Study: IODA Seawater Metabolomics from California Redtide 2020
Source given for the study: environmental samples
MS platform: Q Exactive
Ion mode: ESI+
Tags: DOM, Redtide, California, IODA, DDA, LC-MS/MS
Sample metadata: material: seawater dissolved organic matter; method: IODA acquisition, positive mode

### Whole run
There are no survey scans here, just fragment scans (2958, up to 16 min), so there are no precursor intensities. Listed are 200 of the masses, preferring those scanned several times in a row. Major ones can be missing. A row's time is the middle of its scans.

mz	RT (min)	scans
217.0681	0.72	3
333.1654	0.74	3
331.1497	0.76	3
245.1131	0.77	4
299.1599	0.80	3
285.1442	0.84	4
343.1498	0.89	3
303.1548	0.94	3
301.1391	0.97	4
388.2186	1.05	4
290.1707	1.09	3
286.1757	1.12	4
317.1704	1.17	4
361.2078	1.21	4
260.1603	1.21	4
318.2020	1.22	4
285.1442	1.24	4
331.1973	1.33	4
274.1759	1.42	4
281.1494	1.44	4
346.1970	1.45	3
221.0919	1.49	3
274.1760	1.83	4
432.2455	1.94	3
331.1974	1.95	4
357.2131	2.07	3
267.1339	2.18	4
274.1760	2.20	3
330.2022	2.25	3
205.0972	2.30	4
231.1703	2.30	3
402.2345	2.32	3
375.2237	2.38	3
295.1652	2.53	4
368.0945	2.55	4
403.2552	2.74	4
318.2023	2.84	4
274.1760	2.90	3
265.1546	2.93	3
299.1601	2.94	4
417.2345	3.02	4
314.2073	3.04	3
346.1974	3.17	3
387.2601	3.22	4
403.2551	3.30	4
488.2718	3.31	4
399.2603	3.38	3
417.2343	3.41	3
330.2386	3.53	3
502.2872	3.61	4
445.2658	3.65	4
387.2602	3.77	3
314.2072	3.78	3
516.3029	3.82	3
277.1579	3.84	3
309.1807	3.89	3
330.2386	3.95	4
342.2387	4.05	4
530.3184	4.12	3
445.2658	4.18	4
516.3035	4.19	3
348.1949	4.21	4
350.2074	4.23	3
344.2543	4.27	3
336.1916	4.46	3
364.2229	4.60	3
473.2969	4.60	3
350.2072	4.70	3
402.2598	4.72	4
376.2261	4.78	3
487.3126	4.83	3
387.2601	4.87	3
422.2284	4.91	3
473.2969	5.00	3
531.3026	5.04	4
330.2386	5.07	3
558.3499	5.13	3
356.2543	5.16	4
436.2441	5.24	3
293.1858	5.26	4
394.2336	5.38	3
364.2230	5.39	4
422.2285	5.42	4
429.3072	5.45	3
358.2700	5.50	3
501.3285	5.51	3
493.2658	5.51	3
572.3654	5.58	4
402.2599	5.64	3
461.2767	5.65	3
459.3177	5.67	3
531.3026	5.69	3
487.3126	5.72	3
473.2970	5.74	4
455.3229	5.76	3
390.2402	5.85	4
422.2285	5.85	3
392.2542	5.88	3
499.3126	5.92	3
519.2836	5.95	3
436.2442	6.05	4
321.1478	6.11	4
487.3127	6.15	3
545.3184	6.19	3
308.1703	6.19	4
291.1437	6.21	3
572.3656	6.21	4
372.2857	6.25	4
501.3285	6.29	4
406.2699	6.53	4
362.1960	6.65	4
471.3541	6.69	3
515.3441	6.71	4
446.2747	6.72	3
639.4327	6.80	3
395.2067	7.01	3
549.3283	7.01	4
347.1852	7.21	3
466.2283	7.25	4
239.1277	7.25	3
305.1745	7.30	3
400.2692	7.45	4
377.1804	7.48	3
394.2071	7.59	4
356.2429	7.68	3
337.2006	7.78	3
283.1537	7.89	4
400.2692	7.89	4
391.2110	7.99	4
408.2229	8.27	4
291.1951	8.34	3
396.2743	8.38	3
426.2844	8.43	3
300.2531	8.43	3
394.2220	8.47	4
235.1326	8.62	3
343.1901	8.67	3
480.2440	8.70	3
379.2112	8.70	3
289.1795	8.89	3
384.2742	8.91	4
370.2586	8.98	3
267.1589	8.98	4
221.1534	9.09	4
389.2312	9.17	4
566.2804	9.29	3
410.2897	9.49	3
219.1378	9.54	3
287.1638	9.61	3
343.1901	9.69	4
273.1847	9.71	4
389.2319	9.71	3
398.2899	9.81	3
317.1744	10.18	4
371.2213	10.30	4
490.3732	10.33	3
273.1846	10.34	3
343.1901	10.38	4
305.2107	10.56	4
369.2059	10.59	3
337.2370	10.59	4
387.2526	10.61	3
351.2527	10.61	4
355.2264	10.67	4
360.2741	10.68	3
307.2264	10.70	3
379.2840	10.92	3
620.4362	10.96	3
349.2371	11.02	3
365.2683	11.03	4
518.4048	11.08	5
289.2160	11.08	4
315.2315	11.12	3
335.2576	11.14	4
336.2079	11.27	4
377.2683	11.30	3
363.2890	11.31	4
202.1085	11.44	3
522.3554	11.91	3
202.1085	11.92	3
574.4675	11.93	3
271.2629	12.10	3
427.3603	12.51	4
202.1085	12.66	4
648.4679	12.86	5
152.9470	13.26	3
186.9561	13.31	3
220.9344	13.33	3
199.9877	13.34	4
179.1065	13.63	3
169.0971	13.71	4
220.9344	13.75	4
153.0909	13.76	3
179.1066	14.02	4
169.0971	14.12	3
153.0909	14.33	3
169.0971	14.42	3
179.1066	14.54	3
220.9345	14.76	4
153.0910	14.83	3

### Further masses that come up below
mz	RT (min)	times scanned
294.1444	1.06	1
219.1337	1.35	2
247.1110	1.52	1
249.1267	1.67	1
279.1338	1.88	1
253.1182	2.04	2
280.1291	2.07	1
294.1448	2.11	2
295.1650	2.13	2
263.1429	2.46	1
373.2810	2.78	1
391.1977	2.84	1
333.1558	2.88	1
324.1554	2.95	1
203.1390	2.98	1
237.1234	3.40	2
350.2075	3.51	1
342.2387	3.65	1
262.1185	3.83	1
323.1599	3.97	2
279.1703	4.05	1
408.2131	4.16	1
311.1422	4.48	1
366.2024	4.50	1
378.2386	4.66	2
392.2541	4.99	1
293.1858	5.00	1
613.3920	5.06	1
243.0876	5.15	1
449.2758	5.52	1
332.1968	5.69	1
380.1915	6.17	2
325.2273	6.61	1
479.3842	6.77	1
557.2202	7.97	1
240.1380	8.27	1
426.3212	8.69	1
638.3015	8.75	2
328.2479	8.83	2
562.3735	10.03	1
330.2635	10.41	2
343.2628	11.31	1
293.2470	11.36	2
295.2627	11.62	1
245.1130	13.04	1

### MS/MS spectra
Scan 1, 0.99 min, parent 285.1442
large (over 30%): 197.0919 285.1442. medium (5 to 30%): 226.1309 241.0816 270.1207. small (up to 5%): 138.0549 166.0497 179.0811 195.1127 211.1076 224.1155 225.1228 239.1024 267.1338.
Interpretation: Palythene, C13H20N2O5, [M+H]+, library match (level 2). SMILES CC=CNC1=C(OC)C(=NCC(=O)O)CC(O)(CO)C1 The spectrum does not separate it from CCC=NC1=C(OC)C(=NCC(=O)O)CC(O)(CO)C1. Belongs to Organic acids and derivatives / Carboxylic acids and derivatives.
Assigned peaks:
  285.1442 = precursor
  270.1207 = C12H18N2O5+•
  267.1338 = C13H19N2O4+ loss of H2O
  241.0816 = C10H13N2O5+ loss of C3H8
  239.1024 = C11H15N2O4+ loss of C2H6O
  226.1309 = C11H18N2O3+•
  197.0919 = C9H13N2O3+ loss of C4H8O2
  195.1127 = C10H15N2O2+ loss of C3H6O3
  179.0811 = C9H11N2O2+ loss of C4H10O3
  138.0549 = C7H8NO2+ loss of C6H13NO3

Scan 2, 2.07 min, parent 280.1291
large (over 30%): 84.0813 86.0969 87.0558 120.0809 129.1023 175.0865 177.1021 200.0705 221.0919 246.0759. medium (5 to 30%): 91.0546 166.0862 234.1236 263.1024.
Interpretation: [M+H]+ of asparaginyl-phenylalanine (C13H17N3O4); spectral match. c1ccccc1CC(NC(=O)C(N)CC(N)=O)C(=O)O A positional isomer or stereoisomer could give the same spectrum. Class: Carboxylic acids and derivatives.
Assigned peaks:
  263.1024 = C13H15N2O4+ loss of NH3
  234.1236 = C12H16N3O2+ loss of CH2O2
  221.0919 = C11H13N2O3+ loss of C2H5NO
  200.0705 = C12H10NO2+
  177.1021 = C10H13N2O+ loss of C3H5NO3
  175.0865 = C10H11N2O+ loss of C3H7NO3
  166.0862 = C9H12NO2+ loss of C4H6N2O2
  120.0809 = C8H10N+ phenylalanine immonium
  91.0546 = C7H7+ benzyl/tropylium
  87.0558 = C3H7N2O+ loss of C10H11NO3
  86.0969 = C5H12N+ loss of C8H6N2O4
  84.0813 = C5H10N+ loss of C8H8N2O4

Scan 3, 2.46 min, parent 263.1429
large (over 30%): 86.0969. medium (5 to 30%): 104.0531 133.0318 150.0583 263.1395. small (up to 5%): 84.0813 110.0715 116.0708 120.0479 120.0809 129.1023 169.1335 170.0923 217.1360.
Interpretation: Likely Leu-met, CSCCC(NC(=O)C(N)CC(C)C)C(=O)O or a close isomer (C11H22N2O3S, [M+H]+). Estimated probability 0.74. Likely class: Carboxylic acids and derivatives.
Chance of each structure for C11H22N2O3S [M+H]+:
  Leu-met, CSCCC(NC(=O)C(N)CC(C)C)C(=O)O 0.25
  H-Ile-Met-OH, CCC(C)C(N)C(=O)NC(CCSC)C(=O)O 0.07
  something else 0.68
Assigned peaks:
  169.1335 = C9H17N2O+ loss of C2H6O2S
  150.0583 = C5H12NO2S+ loss of C6H11NO
  133.0318 = C5H9O2S+ loss of C6H14N2O
  120.0809 = C8H10N+
  104.0531 = C4H10NS+ loss of C7H13NO3
  86.0969 = C5H12N+ loss of C6H11NO3S

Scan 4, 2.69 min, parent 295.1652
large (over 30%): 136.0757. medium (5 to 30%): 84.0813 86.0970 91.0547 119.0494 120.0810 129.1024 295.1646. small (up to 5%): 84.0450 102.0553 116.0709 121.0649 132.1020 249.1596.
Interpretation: H-Tyr-Ile-OH, CCC(C)C(NC(=O)C(N)Cc1ccc(O)cc1)C(=O)O or a close isomer (C15H22N2O4, [M+H]+). Estimated probability 0.92. Likely class: Carboxylic acids and derivatives.
Chance of each structure for C15H22N2O4 [M+H]+:
  H-Tyr-Ile-OH, CCC(C)C(NC(=O)C(N)Cc1ccc(O)cc1)C(=O)O 0.16
  H-Tyr-Leu-OH, CC(C)CC(NC(=O)C(N)Cc1ccc(O)cc1)C(=O)O 0.09
  something else 0.75
Assigned peaks:
  295.1646 = precursor
  136.0757 = C8H10NO+ loss of C7H13NO3
  129.1024 = C6H13N2O+ loss of C9H10O3
  120.0810 = C8H10N+ loss of C7H13NO4
  119.0494 = C8H7O+ loss of C7H16N2O3
  91.0547 = C7H7+
  86.0970 = C5H12N+
  84.0813 = C5H10N+

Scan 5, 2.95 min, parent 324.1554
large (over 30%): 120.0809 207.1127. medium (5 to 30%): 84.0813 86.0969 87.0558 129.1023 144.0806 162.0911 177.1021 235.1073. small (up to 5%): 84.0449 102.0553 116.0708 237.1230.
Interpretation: [M+H]+ of C15H21N3O5; a weak lead is Ser-Phe-Ala, CC(NC(=O)C(Cc1ccccc1)NC(=O)C(N)CO)C(=O)O or something close to it. Estimated probability 0.52. Likely class: Polypeptides.
Chance of each structure for C15H21N3O5 [M+H]+:
  Ser-Phe-Ala, CC(NC(=O)C(Cc1ccccc1)NC(=O)C(N)CO)C(=O)O 0.38
  something else 0.62
Assigned peaks:
  235.1073 = C12H15N2O3+ loss of C3H7NO2
  207.1127 = C11H15N2O2+ loss of C4H7NO3
  177.1021 = C10H13N2O+ loss of C5H9NO4
  162.0911 = C10H12NO+ loss of C5H10N2O4
  144.0806 = C10H10N+ loss of C5H12N2O5
  129.1023 = C6H13N2O+ loss of C9H9NO4
  120.0809 = C8H10N+
  87.0558 = C3H7N2O+
  86.0969 = C5H12N+
  84.0813 = C5H10N+

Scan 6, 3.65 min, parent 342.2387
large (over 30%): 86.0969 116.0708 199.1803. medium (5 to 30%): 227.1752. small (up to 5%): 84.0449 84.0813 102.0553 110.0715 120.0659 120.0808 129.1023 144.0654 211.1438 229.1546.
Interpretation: [M+H]+ of C17H31N3O4; a weak lead is Ile-Ile-Pro, CCC(C)C(N)C(=O)NC(C(=O)N1CCCC1C(=O)O)C(C)CC or something close to it. Estimated probability 0.52. Likely class: Carboxylic acids and derivatives.
Chance of each structure for C17H31N3O4 [M+H]+:
  Ile-Ile-Pro, CCC(C)C(N)C(=O)NC(C(=O)N1CCCC1C(=O)O)C(C)CC 0.25
  Ile-Leu-Pro, CCC(C)C(N)C(=O)NC(CC(C)C)C(=O)N1CCCC1C(=O)O 0.08
  Leu-Ile-Pro, CCC(C)C(NC(=O)C(N)CC(C)C)C(=O)N1CCCC1C(=O)O 0.05
  Leu-Leu-Pro, CC(C)CC(N)C(=O)NC(CC(C)C)C(=O)N1CCCC1C(=O)O 0.05
  something else 0.57
Assigned peaks:
  229.1546 = C11H21N2O3+ loss of C6H11NO
  227.1752 = C12H23N2O2+ loss of C5H9NO2
  199.1803 = C11H23N2O+ loss of C6H9NO3
  116.0708 = C5H10NO2+
  86.0969 = C5H12N+
  84.0813 = C5H10N+

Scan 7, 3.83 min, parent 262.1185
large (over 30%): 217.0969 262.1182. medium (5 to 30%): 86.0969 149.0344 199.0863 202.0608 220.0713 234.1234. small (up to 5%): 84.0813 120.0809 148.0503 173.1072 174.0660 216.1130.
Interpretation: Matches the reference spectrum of Imazapyr. Formula C13H15N3O3, ion [M+H]+, structure CC(C)C1(C)N=C(c2ncccc2C(=O)O)NC1=O.
Assigned peaks:
  262.1182 = precursor
  234.1234 = C12H16N3O2+ loss of CO
  220.0713 = C10H10N3O3+ loss of C3H6
  217.0969 = C12H13N2O2+ loss of CH3NO
  216.1130 = C12H14N3O+ loss of CH2O2
  202.0608 = C10H8N3O2+ loss of C3H8O
  199.0863 = C12H11N2O+ loss of CH5NO2
  174.0660 = C9H8N3O+ loss of C4H8O2
  173.1072 = C11H13N2+ loss of C2H3NO3
  149.0344 = C7H5N2O2+ loss of C6H11NO
  148.0503 = C7H6N3O+ loss of C6H10O2
  86.0969 = C5H12N+ loss of C8H4N2O3

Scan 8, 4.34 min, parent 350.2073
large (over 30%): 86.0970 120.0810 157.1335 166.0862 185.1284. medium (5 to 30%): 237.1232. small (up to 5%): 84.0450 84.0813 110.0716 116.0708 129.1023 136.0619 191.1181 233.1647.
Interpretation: Likely Ile-Ala-Phe, CCC(C)C(N)C(=O)NC(C)C(=O)NC(Cc1ccccc1)C(=O)O or a close isomer (C18H27N3O4, [M+H]+). Estimated probability 0.73. Likely class: Polypeptides.
Assigned peaks:
  237.1232 = C12H17N2O3+ loss of C6H11NO
  185.1284 = C9H17N2O2+ loss of C9H11NO2
  166.0862 = C9H12NO2+ loss of C9H16N2O2
  157.1335 = C8H17N2O+ loss of C10H11NO3
  129.1023 = C6H13N2O+
  120.0810 = C8H10N+
  86.0970 = C5H12N+

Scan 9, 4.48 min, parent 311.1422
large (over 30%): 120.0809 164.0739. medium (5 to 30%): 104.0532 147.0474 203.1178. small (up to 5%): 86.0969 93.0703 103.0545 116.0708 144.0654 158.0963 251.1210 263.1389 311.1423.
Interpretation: Likely COC(=O)C(CCSC)NC(=O)C(N)Cc1ccccc1 or a close isomer (C15H22N2O3S, [M+H]+). Estimated probability 0.74. Likely class: Carboxylic acids and derivatives.
Assigned peaks:
  311.1423 = precursor
  203.1178 = C12H15N2O+ loss of C3H8O2S
  164.0739 = C6H14NO2S+ loss of C9H9NO
  147.0474 = C6H11O2S+ loss of C9H12N2O
  120.0809 = C8H10N+ loss of C7H13NO3S
  104.0532 = C4H10NS+

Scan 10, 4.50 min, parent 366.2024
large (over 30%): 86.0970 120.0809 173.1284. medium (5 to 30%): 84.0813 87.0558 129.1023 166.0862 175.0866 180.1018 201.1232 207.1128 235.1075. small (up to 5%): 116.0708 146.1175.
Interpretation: [M+H]+ of C18H27N3O5; a weak lead is Ser-Leu-Phe, CC(C)CC(NC(=O)C(N)CO)C(=O)NC(Cc1ccccc1)C(=O)O or something close to it. Estimated probability 0.52. Likely class: Polypeptides.
Chance of each structure for C18H27N3O5 [M+H]+:
  Ser-Leu-Phe, CC(C)CC(NC(=O)C(N)CO)C(=O)NC(Cc1ccccc1)C(=O)O 0.26
  Ser-Ile-Phe, CCC(C)C(NC(=O)C(N)CO)C(=O)NC(Cc1ccccc1)C(=O)O 0.07
  something else 0.67
Assigned peaks:
  235.1075 = C12H15N2O3+ loss of C6H13NO2
  207.1128 = C11H15N2O2+ loss of C7H13NO3
  201.1232 = C9H17N2O3+ loss of C9H11NO2
  180.1018 = C10H14NO2+ loss of C8H14N2O3
  175.0866 = C10H11N2O+ loss of C8H17NO4
  173.1284 = C8H17N2O2+ loss of C10H11NO3
  166.0862 = C9H12NO2+
  146.1175 = C7H16NO2+
  129.1023 = C6H13N2O+
  120.0809 = C8H10N+
  116.0708 = C5H10NO2+
  87.0558 = C3H7N2O+
  86.0970 = C5H12N+
  84.0813 = C5H10N+

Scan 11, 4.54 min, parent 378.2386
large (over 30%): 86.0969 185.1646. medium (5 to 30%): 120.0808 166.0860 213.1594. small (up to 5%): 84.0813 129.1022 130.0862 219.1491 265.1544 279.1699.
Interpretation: [M+H]+ of C20H31N3O4; a weak lead is Ile-Val-Phe, CCC(C)C(N)C(=O)NC(C(=O)NC(Cc1ccccc1)C(=O)O)C(C)C or something close to it. Estimated probability 0.52. Likely class: Polypeptides.
Chance of each structure for C20H31N3O4 [M+H]+:
  Ile-Val-Phe, CCC(C)C(N)C(=O)NC(C(=O)NC(Cc1ccccc1)C(=O)O)C(C)C 0.13
  Leu-Val-Phe, CC(C)CC(N)C(=O)NC(C(=O)NC(Cc1ccccc1)C(=O)O)C(C)C 0.10
  Val-Leu-Phe, CC(C)CC(NC(=O)C(N)C(C)C)C(=O)NC(Cc1ccccc1)C(=O)O 0.07
  Val-Ile-Phe, CCC(C)C(NC(=O)C(N)C(C)C)C(=O)NC(Cc1ccccc1)C(=O)O 0.06
  something else 0.64
Assigned peaks:
  213.1594 = C11H21N2O2+ loss of C9H11NO2
  185.1646 = C10H21N2O+ loss of C10H11NO3
  166.0860 = C9H12NO2+
  120.0808 = C8H10N+
  86.0969 = C5H12N+

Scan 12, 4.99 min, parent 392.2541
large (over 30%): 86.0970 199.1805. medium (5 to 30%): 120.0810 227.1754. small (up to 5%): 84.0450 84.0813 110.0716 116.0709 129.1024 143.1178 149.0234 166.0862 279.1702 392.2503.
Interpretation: [M+H]+ of C21H33N3O4; a weak lead is Leu-Leu-Phe, CC(C)CC(N)C(=O)NC(CC(C)C)C(=O)NC(Cc1ccccc1)C(=O)O or something close to it. Estimated probability 0.52. Likely class: Polypeptides.
Chance of each structure for C21H33N3O4 [M+H]+:
  Leu-Leu-Phe, CC(C)CC(N)C(=O)NC(CC(C)C)C(=O)NC(Cc1ccccc1)C(=O)O 0.21
  Ile-Leu-Phe, CCC(C)C(N)C(=O)NC(CC(C)C)C(=O)NC(Cc1ccccc1)C(=O)O 0.05
  Leu-Ile-Phe, CCC(C)C(NC(=O)C(N)CC(C)C)C(=O)NC(Cc1ccccc1)C(=O)O 0.05
  Ile-Ile-Phe, CCC(C)C(N)C(=O)NC(C(=O)NC(Cc1ccccc1)C(=O)O)C(C)CC 0.04
  something else 0.65
Assigned peaks:
  392.2503 = precursor
  227.1754 = C12H23N2O2+ loss of C9H11NO2
  199.1805 = C11H23N2O+ loss of C10H11NO3
  120.0810 = C8H10N+
  86.0970 = C5H12N+

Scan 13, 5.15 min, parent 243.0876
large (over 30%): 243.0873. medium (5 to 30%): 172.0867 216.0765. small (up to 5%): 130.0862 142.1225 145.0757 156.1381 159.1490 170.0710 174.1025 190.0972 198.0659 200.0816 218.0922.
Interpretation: lumichrome, C12H10N4O2, [M+H]+, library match (level 2). SMILES Cc1cc2nc3c(=O)[nH]c(=O)[nH]c3nc2cc1C. (Organoheterocyclic compounds / Pteridines and derivatives).
Assigned peaks:
  243.0873 = precursor
  216.0765 = C11H10N3O2+ loss of HCN
  200.0816 = C11H10N3O+ loss of HNCO
  198.0659 = C11H8N3O+ loss of CH3NO
  172.0867 = C10H10N3+ loss of C2HNO2

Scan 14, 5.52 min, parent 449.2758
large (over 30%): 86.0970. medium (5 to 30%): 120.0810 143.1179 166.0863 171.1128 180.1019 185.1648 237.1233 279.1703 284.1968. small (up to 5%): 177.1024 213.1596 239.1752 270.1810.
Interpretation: [M+H]+ of C23H36N4O5; a weak lead is CC(C)CC(N)C(=O)NC(CC(C)C)C(=O)NCC(=O)NC(Cc1ccccc1)C(=O)O or something close to it. Estimated probability 0.52. Likely class: Polypeptides.
Assigned peaks:
  284.1968 = C14H26N3O3+ loss of C9H11NO2
  279.1703 = C15H23N2O3+ loss of C8H14N2O2
  237.1233 = C12H17N2O3+
  185.1648 = C10H21N2O+
  180.1019 = C10H14NO2+
  177.1024 = C10H13N2O+
  171.1128 = C8H15N2O2+
  166.0863 = C9H12NO2+
  143.1179 = C7H15N2O+
  120.0810 = C8H10N+
  86.0970 = C5H12N+

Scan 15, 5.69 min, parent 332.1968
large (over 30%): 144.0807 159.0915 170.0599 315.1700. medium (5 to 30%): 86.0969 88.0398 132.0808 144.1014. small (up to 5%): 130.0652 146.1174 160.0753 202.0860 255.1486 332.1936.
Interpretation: Likely COC(=O)C(CC(C)C)NC(=O)C(N)Cc1c[nH]c2ccccc12 or a close isomer (C18H25N3O3, [M+H]+). Estimated probability 0.74. Likely class: Carboxylic acids and derivatives.
Assigned peaks:
  332.1936 = precursor
  315.1700 = C18H23N2O3+ loss of NH3
  170.0599 = C11H8NO+ loss of C7H18N2O2
  159.0915 = C10H11N2+ loss of C8H15NO3
  144.1014 = C7H14NO2+ loss of C11H12N2O
  144.0807 = C10H10N+ loss of C8H16N2O3
  132.0808 = C9H10N+
  130.0652 = C9H8N+
  88.0398 = C3H6NO2+
  86.0969 = C5H12N+

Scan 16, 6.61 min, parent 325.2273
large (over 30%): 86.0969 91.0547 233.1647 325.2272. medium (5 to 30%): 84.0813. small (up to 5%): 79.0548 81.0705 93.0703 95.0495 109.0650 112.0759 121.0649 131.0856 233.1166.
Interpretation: [M]+, C21H29N2O, Cc1cccc(C)c1NC(=O)C[N+](CC)(CC)Cc1ccccc1, Denatonium [level 2]. Class: Carboxylic acids and derivatives.
Assigned peaks:
  325.2272 = precursor
  233.1647 = C14H21N2O+ loss of C7H8
  112.0759 = C6H10NO+
  91.0547 = C7H7+ benzyl/tropylium
  86.0969 = C5H12N+
  84.0813 = C5H10N+

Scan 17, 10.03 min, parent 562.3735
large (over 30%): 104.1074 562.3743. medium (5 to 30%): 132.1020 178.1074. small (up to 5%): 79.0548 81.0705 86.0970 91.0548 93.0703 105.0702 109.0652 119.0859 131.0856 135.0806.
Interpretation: [M+H]+ of C32H51NO7; a weak lead is LDGCC 22:6, CCC=CCC=CCC=CCC=CCC=CCC=CCCC(=O)OCC(O)COC(OCC[N+](C)(C)C)C(=O)[O-] or something close to it. Estimated probability 0.67. Likely class: Glycerolipids.
Assigned peaks:
  562.3743 = precursor
  178.1074 = C7H16NO4+
  132.1020 = C6H14NO2+
  104.1074 = C5H14NO+
  86.0970 = C5H12N+

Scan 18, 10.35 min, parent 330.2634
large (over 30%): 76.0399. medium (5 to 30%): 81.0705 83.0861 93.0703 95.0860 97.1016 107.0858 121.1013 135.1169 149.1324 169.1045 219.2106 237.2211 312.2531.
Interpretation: [M+H]+ of 3-hydroxyhexadecanoyl glycine (C18H35NO4); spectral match. CCCCCCCCCCCCCC(O)CC(=O)NCC(=O)O Chain isomers are possible. (Carboxylic acids and derivatives).
Assigned peaks:
  312.2531 = C18H34NO3+ loss of H2O
  237.2211 = C16H29O+ loss of C2H7NO3
  219.2106 = C16H27+
  149.1324 = C11H17+
  135.1169 = C10H15+
  121.1013 = C9H13+
  107.0858 = C8H11+
  97.1016 = C7H13+
  95.0860 = C7H11+
  93.0703 = C7H9+
  83.0861 = C6H11+
  81.0705 = C6H9+
  76.0399 = C2H6NO2+

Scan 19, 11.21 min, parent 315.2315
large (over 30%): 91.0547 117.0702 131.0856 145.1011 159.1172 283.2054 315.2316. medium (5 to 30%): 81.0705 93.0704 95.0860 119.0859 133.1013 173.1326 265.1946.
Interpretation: Tentatively the lipid FA 20:5;O methyl ester (C21H32O3, [M+H-H2O]+). Estimated probability 0.84.
Assigned peaks:
  315.2316 = precursor
  283.2054 = C20H27O+ loss of CH4O
  265.1946 = C20H25+
  173.1326 = C13H17+ loss of C8H14O2
  159.1172 = C12H15+ loss of C9H16O2
  145.1011 = C11H13+ loss of C10H18O2
  133.1013 = C10H13+ loss of C11H18O2
  131.0856 = C10H11+ loss of C11H20O2
  119.0859 = C9H11+ loss of C12H20O2
  117.0702 = C9H9+ loss of C12H22O2
  95.0860 = C7H11+
  93.0704 = C7H9+
  91.0547 = C7H7+
  81.0705 = C6H9+

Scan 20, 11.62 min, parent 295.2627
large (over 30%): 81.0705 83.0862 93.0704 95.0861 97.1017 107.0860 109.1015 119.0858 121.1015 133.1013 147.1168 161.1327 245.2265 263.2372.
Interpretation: Tentatively the lipid FA 18:1;O methyl ester (C19H36O3, [M+H-H2O]+). Estimated probability 0.64.
Assigned peaks:
  263.2372 = C18H31O+ loss of CH4O
  245.2265 = C18H29+
  161.1327 = C12H17+
  147.1168 = C11H15+
  133.1013 = C10H13+
  121.1015 = C9H13+ loss of C10H22O2
  119.0858 = C9H11+
  109.1015 = C8H13+ loss of C11H22O2
  107.0860 = C8H11+ loss of C11H24O2
  97.1017 = C7H13+ loss of C12H22O2
  95.0861 = C7H11+
  93.0704 = C7H9+
  83.0862 = C6H11+
  81.0705 = C6H9+

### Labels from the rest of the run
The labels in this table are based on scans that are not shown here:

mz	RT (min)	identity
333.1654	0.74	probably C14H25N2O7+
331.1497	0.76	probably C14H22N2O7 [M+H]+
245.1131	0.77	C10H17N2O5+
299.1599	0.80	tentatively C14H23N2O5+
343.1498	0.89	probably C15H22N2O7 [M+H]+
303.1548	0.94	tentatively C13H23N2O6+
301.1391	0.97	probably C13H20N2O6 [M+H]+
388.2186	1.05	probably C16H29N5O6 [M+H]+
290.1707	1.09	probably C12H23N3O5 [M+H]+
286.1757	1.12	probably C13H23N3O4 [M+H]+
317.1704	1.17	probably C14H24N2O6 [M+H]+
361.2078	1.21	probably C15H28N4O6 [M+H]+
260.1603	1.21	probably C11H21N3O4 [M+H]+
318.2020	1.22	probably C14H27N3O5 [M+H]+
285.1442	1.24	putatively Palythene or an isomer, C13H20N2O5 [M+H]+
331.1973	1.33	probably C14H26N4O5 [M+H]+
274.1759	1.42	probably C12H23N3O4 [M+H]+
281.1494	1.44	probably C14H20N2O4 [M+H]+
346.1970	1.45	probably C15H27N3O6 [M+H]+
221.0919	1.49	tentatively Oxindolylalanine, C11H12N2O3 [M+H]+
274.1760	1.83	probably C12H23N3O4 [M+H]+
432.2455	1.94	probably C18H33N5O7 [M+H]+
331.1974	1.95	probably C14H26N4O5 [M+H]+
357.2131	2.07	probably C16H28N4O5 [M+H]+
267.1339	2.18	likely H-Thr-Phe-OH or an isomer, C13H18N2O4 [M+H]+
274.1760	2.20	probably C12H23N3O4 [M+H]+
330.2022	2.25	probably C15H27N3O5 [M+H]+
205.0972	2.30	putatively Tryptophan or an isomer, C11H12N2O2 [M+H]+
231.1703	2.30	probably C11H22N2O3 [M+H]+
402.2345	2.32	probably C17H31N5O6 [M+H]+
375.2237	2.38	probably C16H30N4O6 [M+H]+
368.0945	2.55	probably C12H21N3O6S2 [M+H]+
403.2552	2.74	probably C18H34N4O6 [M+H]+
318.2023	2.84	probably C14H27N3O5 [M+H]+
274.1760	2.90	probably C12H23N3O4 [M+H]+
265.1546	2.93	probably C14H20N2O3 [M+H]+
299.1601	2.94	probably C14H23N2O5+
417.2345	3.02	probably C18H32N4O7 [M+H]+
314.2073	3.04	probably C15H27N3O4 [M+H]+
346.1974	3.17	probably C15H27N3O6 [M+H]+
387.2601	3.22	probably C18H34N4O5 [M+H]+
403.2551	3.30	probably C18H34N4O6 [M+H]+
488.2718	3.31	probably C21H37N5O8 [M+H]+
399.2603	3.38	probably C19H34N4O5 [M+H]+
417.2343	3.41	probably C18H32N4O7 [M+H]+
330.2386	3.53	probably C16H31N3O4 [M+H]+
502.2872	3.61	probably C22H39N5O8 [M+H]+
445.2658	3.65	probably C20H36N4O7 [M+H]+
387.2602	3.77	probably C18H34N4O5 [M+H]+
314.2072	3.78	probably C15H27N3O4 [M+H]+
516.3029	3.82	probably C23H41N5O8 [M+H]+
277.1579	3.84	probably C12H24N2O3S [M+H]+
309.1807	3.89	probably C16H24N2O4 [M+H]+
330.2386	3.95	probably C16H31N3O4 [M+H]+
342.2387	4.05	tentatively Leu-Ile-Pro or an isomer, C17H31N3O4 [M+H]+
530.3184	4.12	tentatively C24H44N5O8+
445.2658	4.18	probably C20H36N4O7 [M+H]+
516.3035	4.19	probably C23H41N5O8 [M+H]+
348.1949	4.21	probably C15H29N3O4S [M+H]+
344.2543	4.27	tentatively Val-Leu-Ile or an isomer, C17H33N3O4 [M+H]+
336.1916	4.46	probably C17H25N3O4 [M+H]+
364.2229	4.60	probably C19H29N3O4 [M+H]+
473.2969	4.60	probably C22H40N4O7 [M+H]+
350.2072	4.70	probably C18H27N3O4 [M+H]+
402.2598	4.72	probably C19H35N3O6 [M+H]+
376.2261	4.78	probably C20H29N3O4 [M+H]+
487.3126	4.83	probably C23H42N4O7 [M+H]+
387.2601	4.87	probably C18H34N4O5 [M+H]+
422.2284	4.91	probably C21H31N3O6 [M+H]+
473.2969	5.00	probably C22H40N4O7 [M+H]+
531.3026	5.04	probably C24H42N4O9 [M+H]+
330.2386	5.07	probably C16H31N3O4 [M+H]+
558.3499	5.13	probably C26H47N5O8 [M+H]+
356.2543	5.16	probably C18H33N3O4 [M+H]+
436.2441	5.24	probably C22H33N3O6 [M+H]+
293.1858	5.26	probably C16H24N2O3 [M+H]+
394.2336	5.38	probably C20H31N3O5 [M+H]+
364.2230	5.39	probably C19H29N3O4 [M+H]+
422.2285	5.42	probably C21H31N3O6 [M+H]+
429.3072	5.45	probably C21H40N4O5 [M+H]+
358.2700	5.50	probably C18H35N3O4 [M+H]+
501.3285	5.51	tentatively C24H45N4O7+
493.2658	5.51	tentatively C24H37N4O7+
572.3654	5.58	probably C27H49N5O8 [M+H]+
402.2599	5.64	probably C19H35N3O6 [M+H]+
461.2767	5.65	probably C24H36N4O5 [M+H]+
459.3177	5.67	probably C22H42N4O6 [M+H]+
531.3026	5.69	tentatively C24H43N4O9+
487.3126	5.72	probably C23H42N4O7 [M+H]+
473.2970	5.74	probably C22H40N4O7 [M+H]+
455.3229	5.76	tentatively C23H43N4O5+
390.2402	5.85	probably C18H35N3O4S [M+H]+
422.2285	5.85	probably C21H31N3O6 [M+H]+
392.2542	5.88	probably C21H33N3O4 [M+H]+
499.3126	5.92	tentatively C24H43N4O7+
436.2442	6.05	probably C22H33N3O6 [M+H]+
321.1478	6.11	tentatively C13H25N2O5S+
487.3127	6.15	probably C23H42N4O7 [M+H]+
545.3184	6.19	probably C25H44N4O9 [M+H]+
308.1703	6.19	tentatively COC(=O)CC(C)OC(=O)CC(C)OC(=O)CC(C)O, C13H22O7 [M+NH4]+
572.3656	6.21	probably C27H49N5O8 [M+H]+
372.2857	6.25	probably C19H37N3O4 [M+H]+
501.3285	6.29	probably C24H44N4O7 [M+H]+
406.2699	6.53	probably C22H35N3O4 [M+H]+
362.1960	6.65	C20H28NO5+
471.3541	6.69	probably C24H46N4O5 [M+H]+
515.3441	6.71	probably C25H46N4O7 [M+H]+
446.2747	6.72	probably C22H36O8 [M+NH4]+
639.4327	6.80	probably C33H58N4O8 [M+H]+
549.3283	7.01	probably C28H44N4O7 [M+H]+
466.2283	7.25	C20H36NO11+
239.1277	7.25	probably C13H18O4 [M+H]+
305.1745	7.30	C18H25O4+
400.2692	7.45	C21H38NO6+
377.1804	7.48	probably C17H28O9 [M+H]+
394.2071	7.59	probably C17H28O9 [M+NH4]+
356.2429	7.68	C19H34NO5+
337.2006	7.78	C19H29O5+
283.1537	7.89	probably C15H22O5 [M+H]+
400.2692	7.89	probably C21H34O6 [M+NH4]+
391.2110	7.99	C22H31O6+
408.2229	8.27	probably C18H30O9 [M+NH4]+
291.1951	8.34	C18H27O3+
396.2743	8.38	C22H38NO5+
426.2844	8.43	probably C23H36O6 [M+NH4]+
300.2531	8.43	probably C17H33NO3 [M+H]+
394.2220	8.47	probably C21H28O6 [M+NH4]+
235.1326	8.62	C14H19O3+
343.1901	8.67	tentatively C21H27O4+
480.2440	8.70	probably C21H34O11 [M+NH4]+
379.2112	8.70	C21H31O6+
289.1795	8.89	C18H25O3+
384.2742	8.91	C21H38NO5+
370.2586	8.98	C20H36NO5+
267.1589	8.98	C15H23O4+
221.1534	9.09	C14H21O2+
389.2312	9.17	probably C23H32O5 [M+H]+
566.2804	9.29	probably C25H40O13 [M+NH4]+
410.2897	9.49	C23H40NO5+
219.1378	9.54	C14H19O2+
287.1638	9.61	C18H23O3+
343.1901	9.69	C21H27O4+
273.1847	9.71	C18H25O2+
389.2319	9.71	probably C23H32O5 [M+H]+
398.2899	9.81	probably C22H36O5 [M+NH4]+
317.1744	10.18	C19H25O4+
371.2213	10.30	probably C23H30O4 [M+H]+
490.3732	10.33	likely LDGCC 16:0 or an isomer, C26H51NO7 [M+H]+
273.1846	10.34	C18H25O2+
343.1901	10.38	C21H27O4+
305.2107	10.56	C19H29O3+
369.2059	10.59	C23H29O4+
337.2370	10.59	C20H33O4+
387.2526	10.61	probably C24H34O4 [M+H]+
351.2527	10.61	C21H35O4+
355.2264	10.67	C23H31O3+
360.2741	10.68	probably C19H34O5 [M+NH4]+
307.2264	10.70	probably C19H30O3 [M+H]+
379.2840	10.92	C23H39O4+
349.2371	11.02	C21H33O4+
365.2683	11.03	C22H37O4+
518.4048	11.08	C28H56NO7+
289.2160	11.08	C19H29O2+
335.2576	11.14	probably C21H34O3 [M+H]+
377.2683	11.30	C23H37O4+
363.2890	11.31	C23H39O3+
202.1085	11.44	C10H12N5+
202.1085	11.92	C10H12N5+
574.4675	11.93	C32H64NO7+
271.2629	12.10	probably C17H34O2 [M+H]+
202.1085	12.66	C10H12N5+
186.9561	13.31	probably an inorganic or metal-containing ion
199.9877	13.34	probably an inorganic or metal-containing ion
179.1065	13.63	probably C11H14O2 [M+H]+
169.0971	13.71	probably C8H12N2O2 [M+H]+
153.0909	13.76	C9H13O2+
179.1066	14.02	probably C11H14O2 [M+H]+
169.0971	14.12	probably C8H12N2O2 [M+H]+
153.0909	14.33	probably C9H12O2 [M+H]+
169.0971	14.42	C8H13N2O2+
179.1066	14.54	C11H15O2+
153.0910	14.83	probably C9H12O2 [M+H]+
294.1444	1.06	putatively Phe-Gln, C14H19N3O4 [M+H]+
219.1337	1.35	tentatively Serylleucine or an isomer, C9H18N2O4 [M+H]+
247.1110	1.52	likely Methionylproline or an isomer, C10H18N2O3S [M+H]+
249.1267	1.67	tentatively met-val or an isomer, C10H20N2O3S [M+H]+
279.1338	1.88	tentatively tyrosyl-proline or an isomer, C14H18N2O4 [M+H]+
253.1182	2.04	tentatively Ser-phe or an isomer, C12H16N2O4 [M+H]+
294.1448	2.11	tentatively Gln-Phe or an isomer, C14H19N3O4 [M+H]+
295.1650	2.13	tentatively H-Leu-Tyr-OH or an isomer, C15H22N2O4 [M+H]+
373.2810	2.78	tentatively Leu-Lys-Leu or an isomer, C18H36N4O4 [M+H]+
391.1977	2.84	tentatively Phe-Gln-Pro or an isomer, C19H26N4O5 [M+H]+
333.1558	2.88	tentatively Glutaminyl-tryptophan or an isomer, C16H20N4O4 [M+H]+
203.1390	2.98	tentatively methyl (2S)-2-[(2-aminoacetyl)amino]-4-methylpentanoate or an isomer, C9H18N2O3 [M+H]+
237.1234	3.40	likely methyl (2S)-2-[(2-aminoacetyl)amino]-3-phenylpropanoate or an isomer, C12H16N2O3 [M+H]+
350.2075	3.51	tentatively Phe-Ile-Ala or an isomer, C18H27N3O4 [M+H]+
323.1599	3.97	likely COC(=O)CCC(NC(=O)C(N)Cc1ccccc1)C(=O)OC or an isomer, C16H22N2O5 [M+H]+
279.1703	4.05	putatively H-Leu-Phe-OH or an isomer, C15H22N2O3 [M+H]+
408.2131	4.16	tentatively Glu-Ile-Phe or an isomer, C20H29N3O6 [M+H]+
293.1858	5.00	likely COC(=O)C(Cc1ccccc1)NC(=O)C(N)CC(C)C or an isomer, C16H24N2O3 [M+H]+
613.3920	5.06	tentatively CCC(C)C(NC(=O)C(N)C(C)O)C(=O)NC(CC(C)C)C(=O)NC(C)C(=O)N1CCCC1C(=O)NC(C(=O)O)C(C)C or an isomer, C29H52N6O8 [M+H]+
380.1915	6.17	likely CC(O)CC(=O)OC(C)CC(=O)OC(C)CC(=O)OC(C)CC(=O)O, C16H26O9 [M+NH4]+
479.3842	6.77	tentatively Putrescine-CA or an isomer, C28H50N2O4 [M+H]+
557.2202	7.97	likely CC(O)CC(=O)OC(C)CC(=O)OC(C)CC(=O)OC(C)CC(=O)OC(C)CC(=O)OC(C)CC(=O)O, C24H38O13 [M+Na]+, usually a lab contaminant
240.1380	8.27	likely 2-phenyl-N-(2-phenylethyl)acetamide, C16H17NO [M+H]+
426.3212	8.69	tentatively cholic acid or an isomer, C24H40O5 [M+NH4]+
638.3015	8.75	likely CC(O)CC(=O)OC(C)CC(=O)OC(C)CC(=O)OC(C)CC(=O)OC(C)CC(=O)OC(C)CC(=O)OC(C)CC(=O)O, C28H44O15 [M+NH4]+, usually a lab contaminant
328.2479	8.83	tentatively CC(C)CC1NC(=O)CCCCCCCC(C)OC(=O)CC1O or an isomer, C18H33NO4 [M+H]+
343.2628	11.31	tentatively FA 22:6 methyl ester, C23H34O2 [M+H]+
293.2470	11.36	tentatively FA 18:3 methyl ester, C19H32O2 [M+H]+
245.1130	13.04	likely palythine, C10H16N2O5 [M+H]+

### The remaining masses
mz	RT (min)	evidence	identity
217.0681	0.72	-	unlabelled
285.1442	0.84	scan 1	putatively Palythene or an isomer, C13H20N2O5 [M+H]+
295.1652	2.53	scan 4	H-Tyr-Ile-OH or an isomer, C15H22N2O4 [M+H]+
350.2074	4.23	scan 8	likely Ile-Ala-Phe or an isomer, C18H27N3O4 [M+H]+
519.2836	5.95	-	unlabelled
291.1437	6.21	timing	probably [M+H]+ of the molecule that gives 308.1703 (tentatively COC(=O)CC(C)OC(=O)CC(C)OC(=O)CC(C)O)
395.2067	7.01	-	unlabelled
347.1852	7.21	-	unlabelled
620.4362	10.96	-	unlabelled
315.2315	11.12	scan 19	tentatively FA 20:5;O methyl ester, C21H32O3 [M+H-H2O]+
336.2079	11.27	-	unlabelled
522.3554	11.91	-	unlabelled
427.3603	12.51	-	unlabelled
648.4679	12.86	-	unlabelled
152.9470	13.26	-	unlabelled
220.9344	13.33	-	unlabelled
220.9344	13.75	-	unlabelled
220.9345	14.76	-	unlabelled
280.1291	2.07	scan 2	putatively asparaginyl-phenylalanine, C13H17N3O4 [M+H]+
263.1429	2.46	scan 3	likely Leu-met or an isomer, C11H22N2O3S [M+H]+
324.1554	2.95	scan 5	tentatively Ser-Phe-Ala or an isomer, C15H21N3O5 [M+H]+
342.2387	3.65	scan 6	tentatively Ile-Ile-Pro or an isomer, C17H31N3O4 [M+H]+
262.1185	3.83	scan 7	putatively Imazapyr, C13H15N3O3 [M+H]+
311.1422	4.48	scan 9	likely COC(=O)C(CCSC)NC(=O)C(N)Cc1ccccc1 or an isomer, C15H22N2O3S [M+H]+
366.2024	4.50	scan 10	tentatively Ser-Leu-Phe or an isomer, C18H27N3O5 [M+H]+
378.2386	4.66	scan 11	tentatively Ile-Val-Phe or an isomer, C20H31N3O4 [M+H]+
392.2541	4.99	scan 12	tentatively Leu-Leu-Phe or an isomer, C21H33N3O4 [M+H]+
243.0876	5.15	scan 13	putatively lumichrome, C12H10N4O2 [M+H]+
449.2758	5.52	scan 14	tentatively CC(C)CC(N)C(=O)NC(CC(C)C)C(=O)NCC(=O)NC(Cc1ccccc1)C(=O)O or an isomer, C23H36N4O5 [M+H]+
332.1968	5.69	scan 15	likely COC(=O)C(CC(C)C)NC(=O)C(N)Cc1c[nH]c2ccccc12 or an isomer, C18H25N3O3 [M+H]+
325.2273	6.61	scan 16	putatively Denatonium, C21H29N2O [M]+, usually a lab contaminant
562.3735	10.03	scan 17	tentatively LDGCC 22:6 or an isomer, C32H51NO7 [M+H]+
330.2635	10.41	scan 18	putatively 3-hydroxyhexadecanoyl glycine or an isomer, C18H35NO4 [M+H]+
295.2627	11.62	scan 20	tentatively FA 18:1;O methyl ester, C19H36O3 [M+H-H2O]+

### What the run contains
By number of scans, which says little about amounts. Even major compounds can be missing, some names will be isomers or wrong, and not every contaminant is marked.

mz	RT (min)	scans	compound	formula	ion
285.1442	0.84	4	putatively Palythene or an isomer	C13H20N2O5	[M+H]+
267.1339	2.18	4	likely H-Thr-Phe-OH or an isomer	C13H18N2O4	[M+H]+
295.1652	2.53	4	H-Tyr-Ile-OH or an isomer	C15H22N2O4	[M+H]+
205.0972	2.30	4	putatively Tryptophan or an isomer	C11H12N2O2	[M+H]+
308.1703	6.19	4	tentatively COC(=O)CC(C)OC(=O)CC(C)OC(=O)CC(C)O	C13H22O7	[M+NH4]+
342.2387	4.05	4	tentatively Leu-Ile-Pro or an isomer	C17H31N3O4	[M+H]+
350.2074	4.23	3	likely Ile-Ala-Phe or an isomer	C18H27N3O4	[M+H]+
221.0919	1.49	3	tentatively Oxindolylalanine	C11H12N2O3	[M+H]+
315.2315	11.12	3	tentatively FA 20:5;O methyl ester	C21H32O3	[M+H-H2O]+
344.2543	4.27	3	tentatively Val-Leu-Ile or an isomer	C17H33N3O4	[M+H]+
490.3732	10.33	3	likely LDGCC 16:0 or an isomer	C26H51NO7	[M+H]+
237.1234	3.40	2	likely methyl (2S)-2-[(2-aminoacetyl)amino]-3-phenylpropanoate or an isomer	C12H16N2O3	[M+H]+
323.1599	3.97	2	likely COC(=O)CCC(NC(=O)C(N)Cc1ccccc1)C(=O)OC or an isomer	C16H22N2O5	[M+H]+
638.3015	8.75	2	likely CC(O)CC(=O)OC(C)CC(=O)OC(C)CC(=O)OC(C)CC(=O)OC(C)CC(=O)OC(C)CC(=O)OC(C)CC(=O)O, usually a lab contaminant	C28H44O15	[M+NH4]+
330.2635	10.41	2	putatively 3-hydroxyhexadecanoyl glycine or an isomer	C18H35NO4	[M+H]+
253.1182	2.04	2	tentatively Ser-phe or an isomer	C12H16N2O4	[M+H]+
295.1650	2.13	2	tentatively H-Leu-Tyr-OH or an isomer	C15H22N2O4	[M+H]+
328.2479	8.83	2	tentatively CC(C)CC1NC(=O)CCCCCCCC(C)OC(=O)CC1O or an isomer	C18H33NO4	[M+H]+
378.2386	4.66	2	tentatively Ile-Val-Phe or an isomer	C20H31N3O4	[M+H]+
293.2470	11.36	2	tentatively FA 18:3 methyl ester	C19H32O2	[M+H]+
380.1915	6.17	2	likely CC(O)CC(=O)OC(C)CC(=O)OC(C)CC(=O)OC(C)CC(=O)O	C16H26O9	[M+NH4]+
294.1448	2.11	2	tentatively Gln-Phe or an isomer	C14H19N3O4	[M+H]+
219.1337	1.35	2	tentatively Serylleucine or an isomer	C9H18N2O4	[M+H]+
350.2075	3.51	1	tentatively Phe-Ile-Ala or an isomer	C18H27N3O4	[M+H]+
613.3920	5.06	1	tentatively CCC(C)C(NC(=O)C(N)C(C)O)C(=O)NC(CC(C)C)C(=O)NC(C)C(=O)N1CCCC1C(=O)NC(C(=O)O)C(C)C or an isomer	C29H52N6O8	[M+H]+
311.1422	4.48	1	likely COC(=O)C(CCSC)NC(=O)C(N)Cc1ccccc1 or an isomer	C15H22N2O3S	[M+H]+
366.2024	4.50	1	tentatively Ser-Leu-Phe or an isomer	C18H27N3O5	[M+H]+
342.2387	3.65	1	tentatively Ile-Ile-Pro or an isomer	C17H31N3O4	[M+H]+
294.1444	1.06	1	putatively Phe-Gln	C14H19N3O4	[M+H]+
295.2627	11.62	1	tentatively FA 18:1;O methyl ester	C19H36O3	[M+H-H2O]+
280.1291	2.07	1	putatively asparaginyl-phenylalanine	C13H17N3O4	[M+H]+
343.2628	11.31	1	tentatively FA 22:6 methyl ester	C23H34O2	[M+H]+
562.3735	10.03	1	tentatively LDGCC 22:6 or an isomer	C32H51NO7	[M+H]+
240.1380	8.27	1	likely 2-phenyl-N-(2-phenylethyl)acetamide	C16H17NO	[M+H]+
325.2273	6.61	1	putatively Denatonium, usually a lab contaminant	C21H29N2O	[M]+
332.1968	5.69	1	likely COC(=O)C(CC(C)C)NC(=O)C(N)Cc1c[nH]c2ccccc12 or an isomer	C18H25N3O3	[M+H]+
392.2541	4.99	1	tentatively Leu-Leu-Phe or an isomer	C21H33N3O4	[M+H]+
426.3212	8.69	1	tentatively cholic acid or an isomer	C24H40O5	[M+NH4]+
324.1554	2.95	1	tentatively Ser-Phe-Ala or an isomer	C15H21N3O5	[M+H]+
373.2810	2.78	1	tentatively Leu-Lys-Leu or an isomer	C18H36N4O4	[M+H]+
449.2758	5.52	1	tentatively CC(C)CC(N)C(=O)NC(CC(C)C)C(=O)NCC(=O)NC(Cc1ccccc1)C(=O)O or an isomer	C23H36N4O5	[M+H]+
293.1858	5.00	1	likely COC(=O)C(Cc1ccccc1)NC(=O)C(N)CC(C)C or an isomer	C16H24N2O3	[M+H]+
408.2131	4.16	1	tentatively Glu-Ile-Phe or an isomer	C20H29N3O6	[M+H]+
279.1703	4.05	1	putatively H-Leu-Phe-OH or an isomer	C15H22N2O3	[M+H]+
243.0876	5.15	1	putatively lumichrome	C12H10N4O2	[M+H]+
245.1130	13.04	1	likely palythine	C10H16N2O5	[M+H]+
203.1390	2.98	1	tentatively methyl (2S)-2-[(2-aminoacetyl)amino]-4-methylpentanoate or an isomer	C9H18N2O3	[M+H]+
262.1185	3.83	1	putatively Imazapyr	C13H15N3O3	[M+H]+
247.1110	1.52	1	likely Methionylproline or an isomer	C10H18N2O3S	[M+H]+
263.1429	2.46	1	likely Leu-met or an isomer	C11H22N2O3S	[M+H]+
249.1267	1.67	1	tentatively met-val or an isomer	C10H20N2O3S	[M+H]+
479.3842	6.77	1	tentatively Putrescine-CA or an isomer	C28H50N2O4	[M+H]+
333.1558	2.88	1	tentatively Glutaminyl-tryptophan or an isomer	C16H20N4O4	[M+H]+
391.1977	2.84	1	tentatively Phe-Gln-Pro or an isomer	C19H26N4O5	[M+H]+
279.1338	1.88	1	tentatively tyrosyl-proline or an isomer	C14H18N2O4	[M+H]+
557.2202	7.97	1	likely CC(O)CC(=O)OC(C)CC(=O)OC(C)CC(=O)OC(C)CC(=O)OC(C)CC(=O)OC(C)CC(=O)O, usually a lab contaminant	C24H38O13	[M+Na]+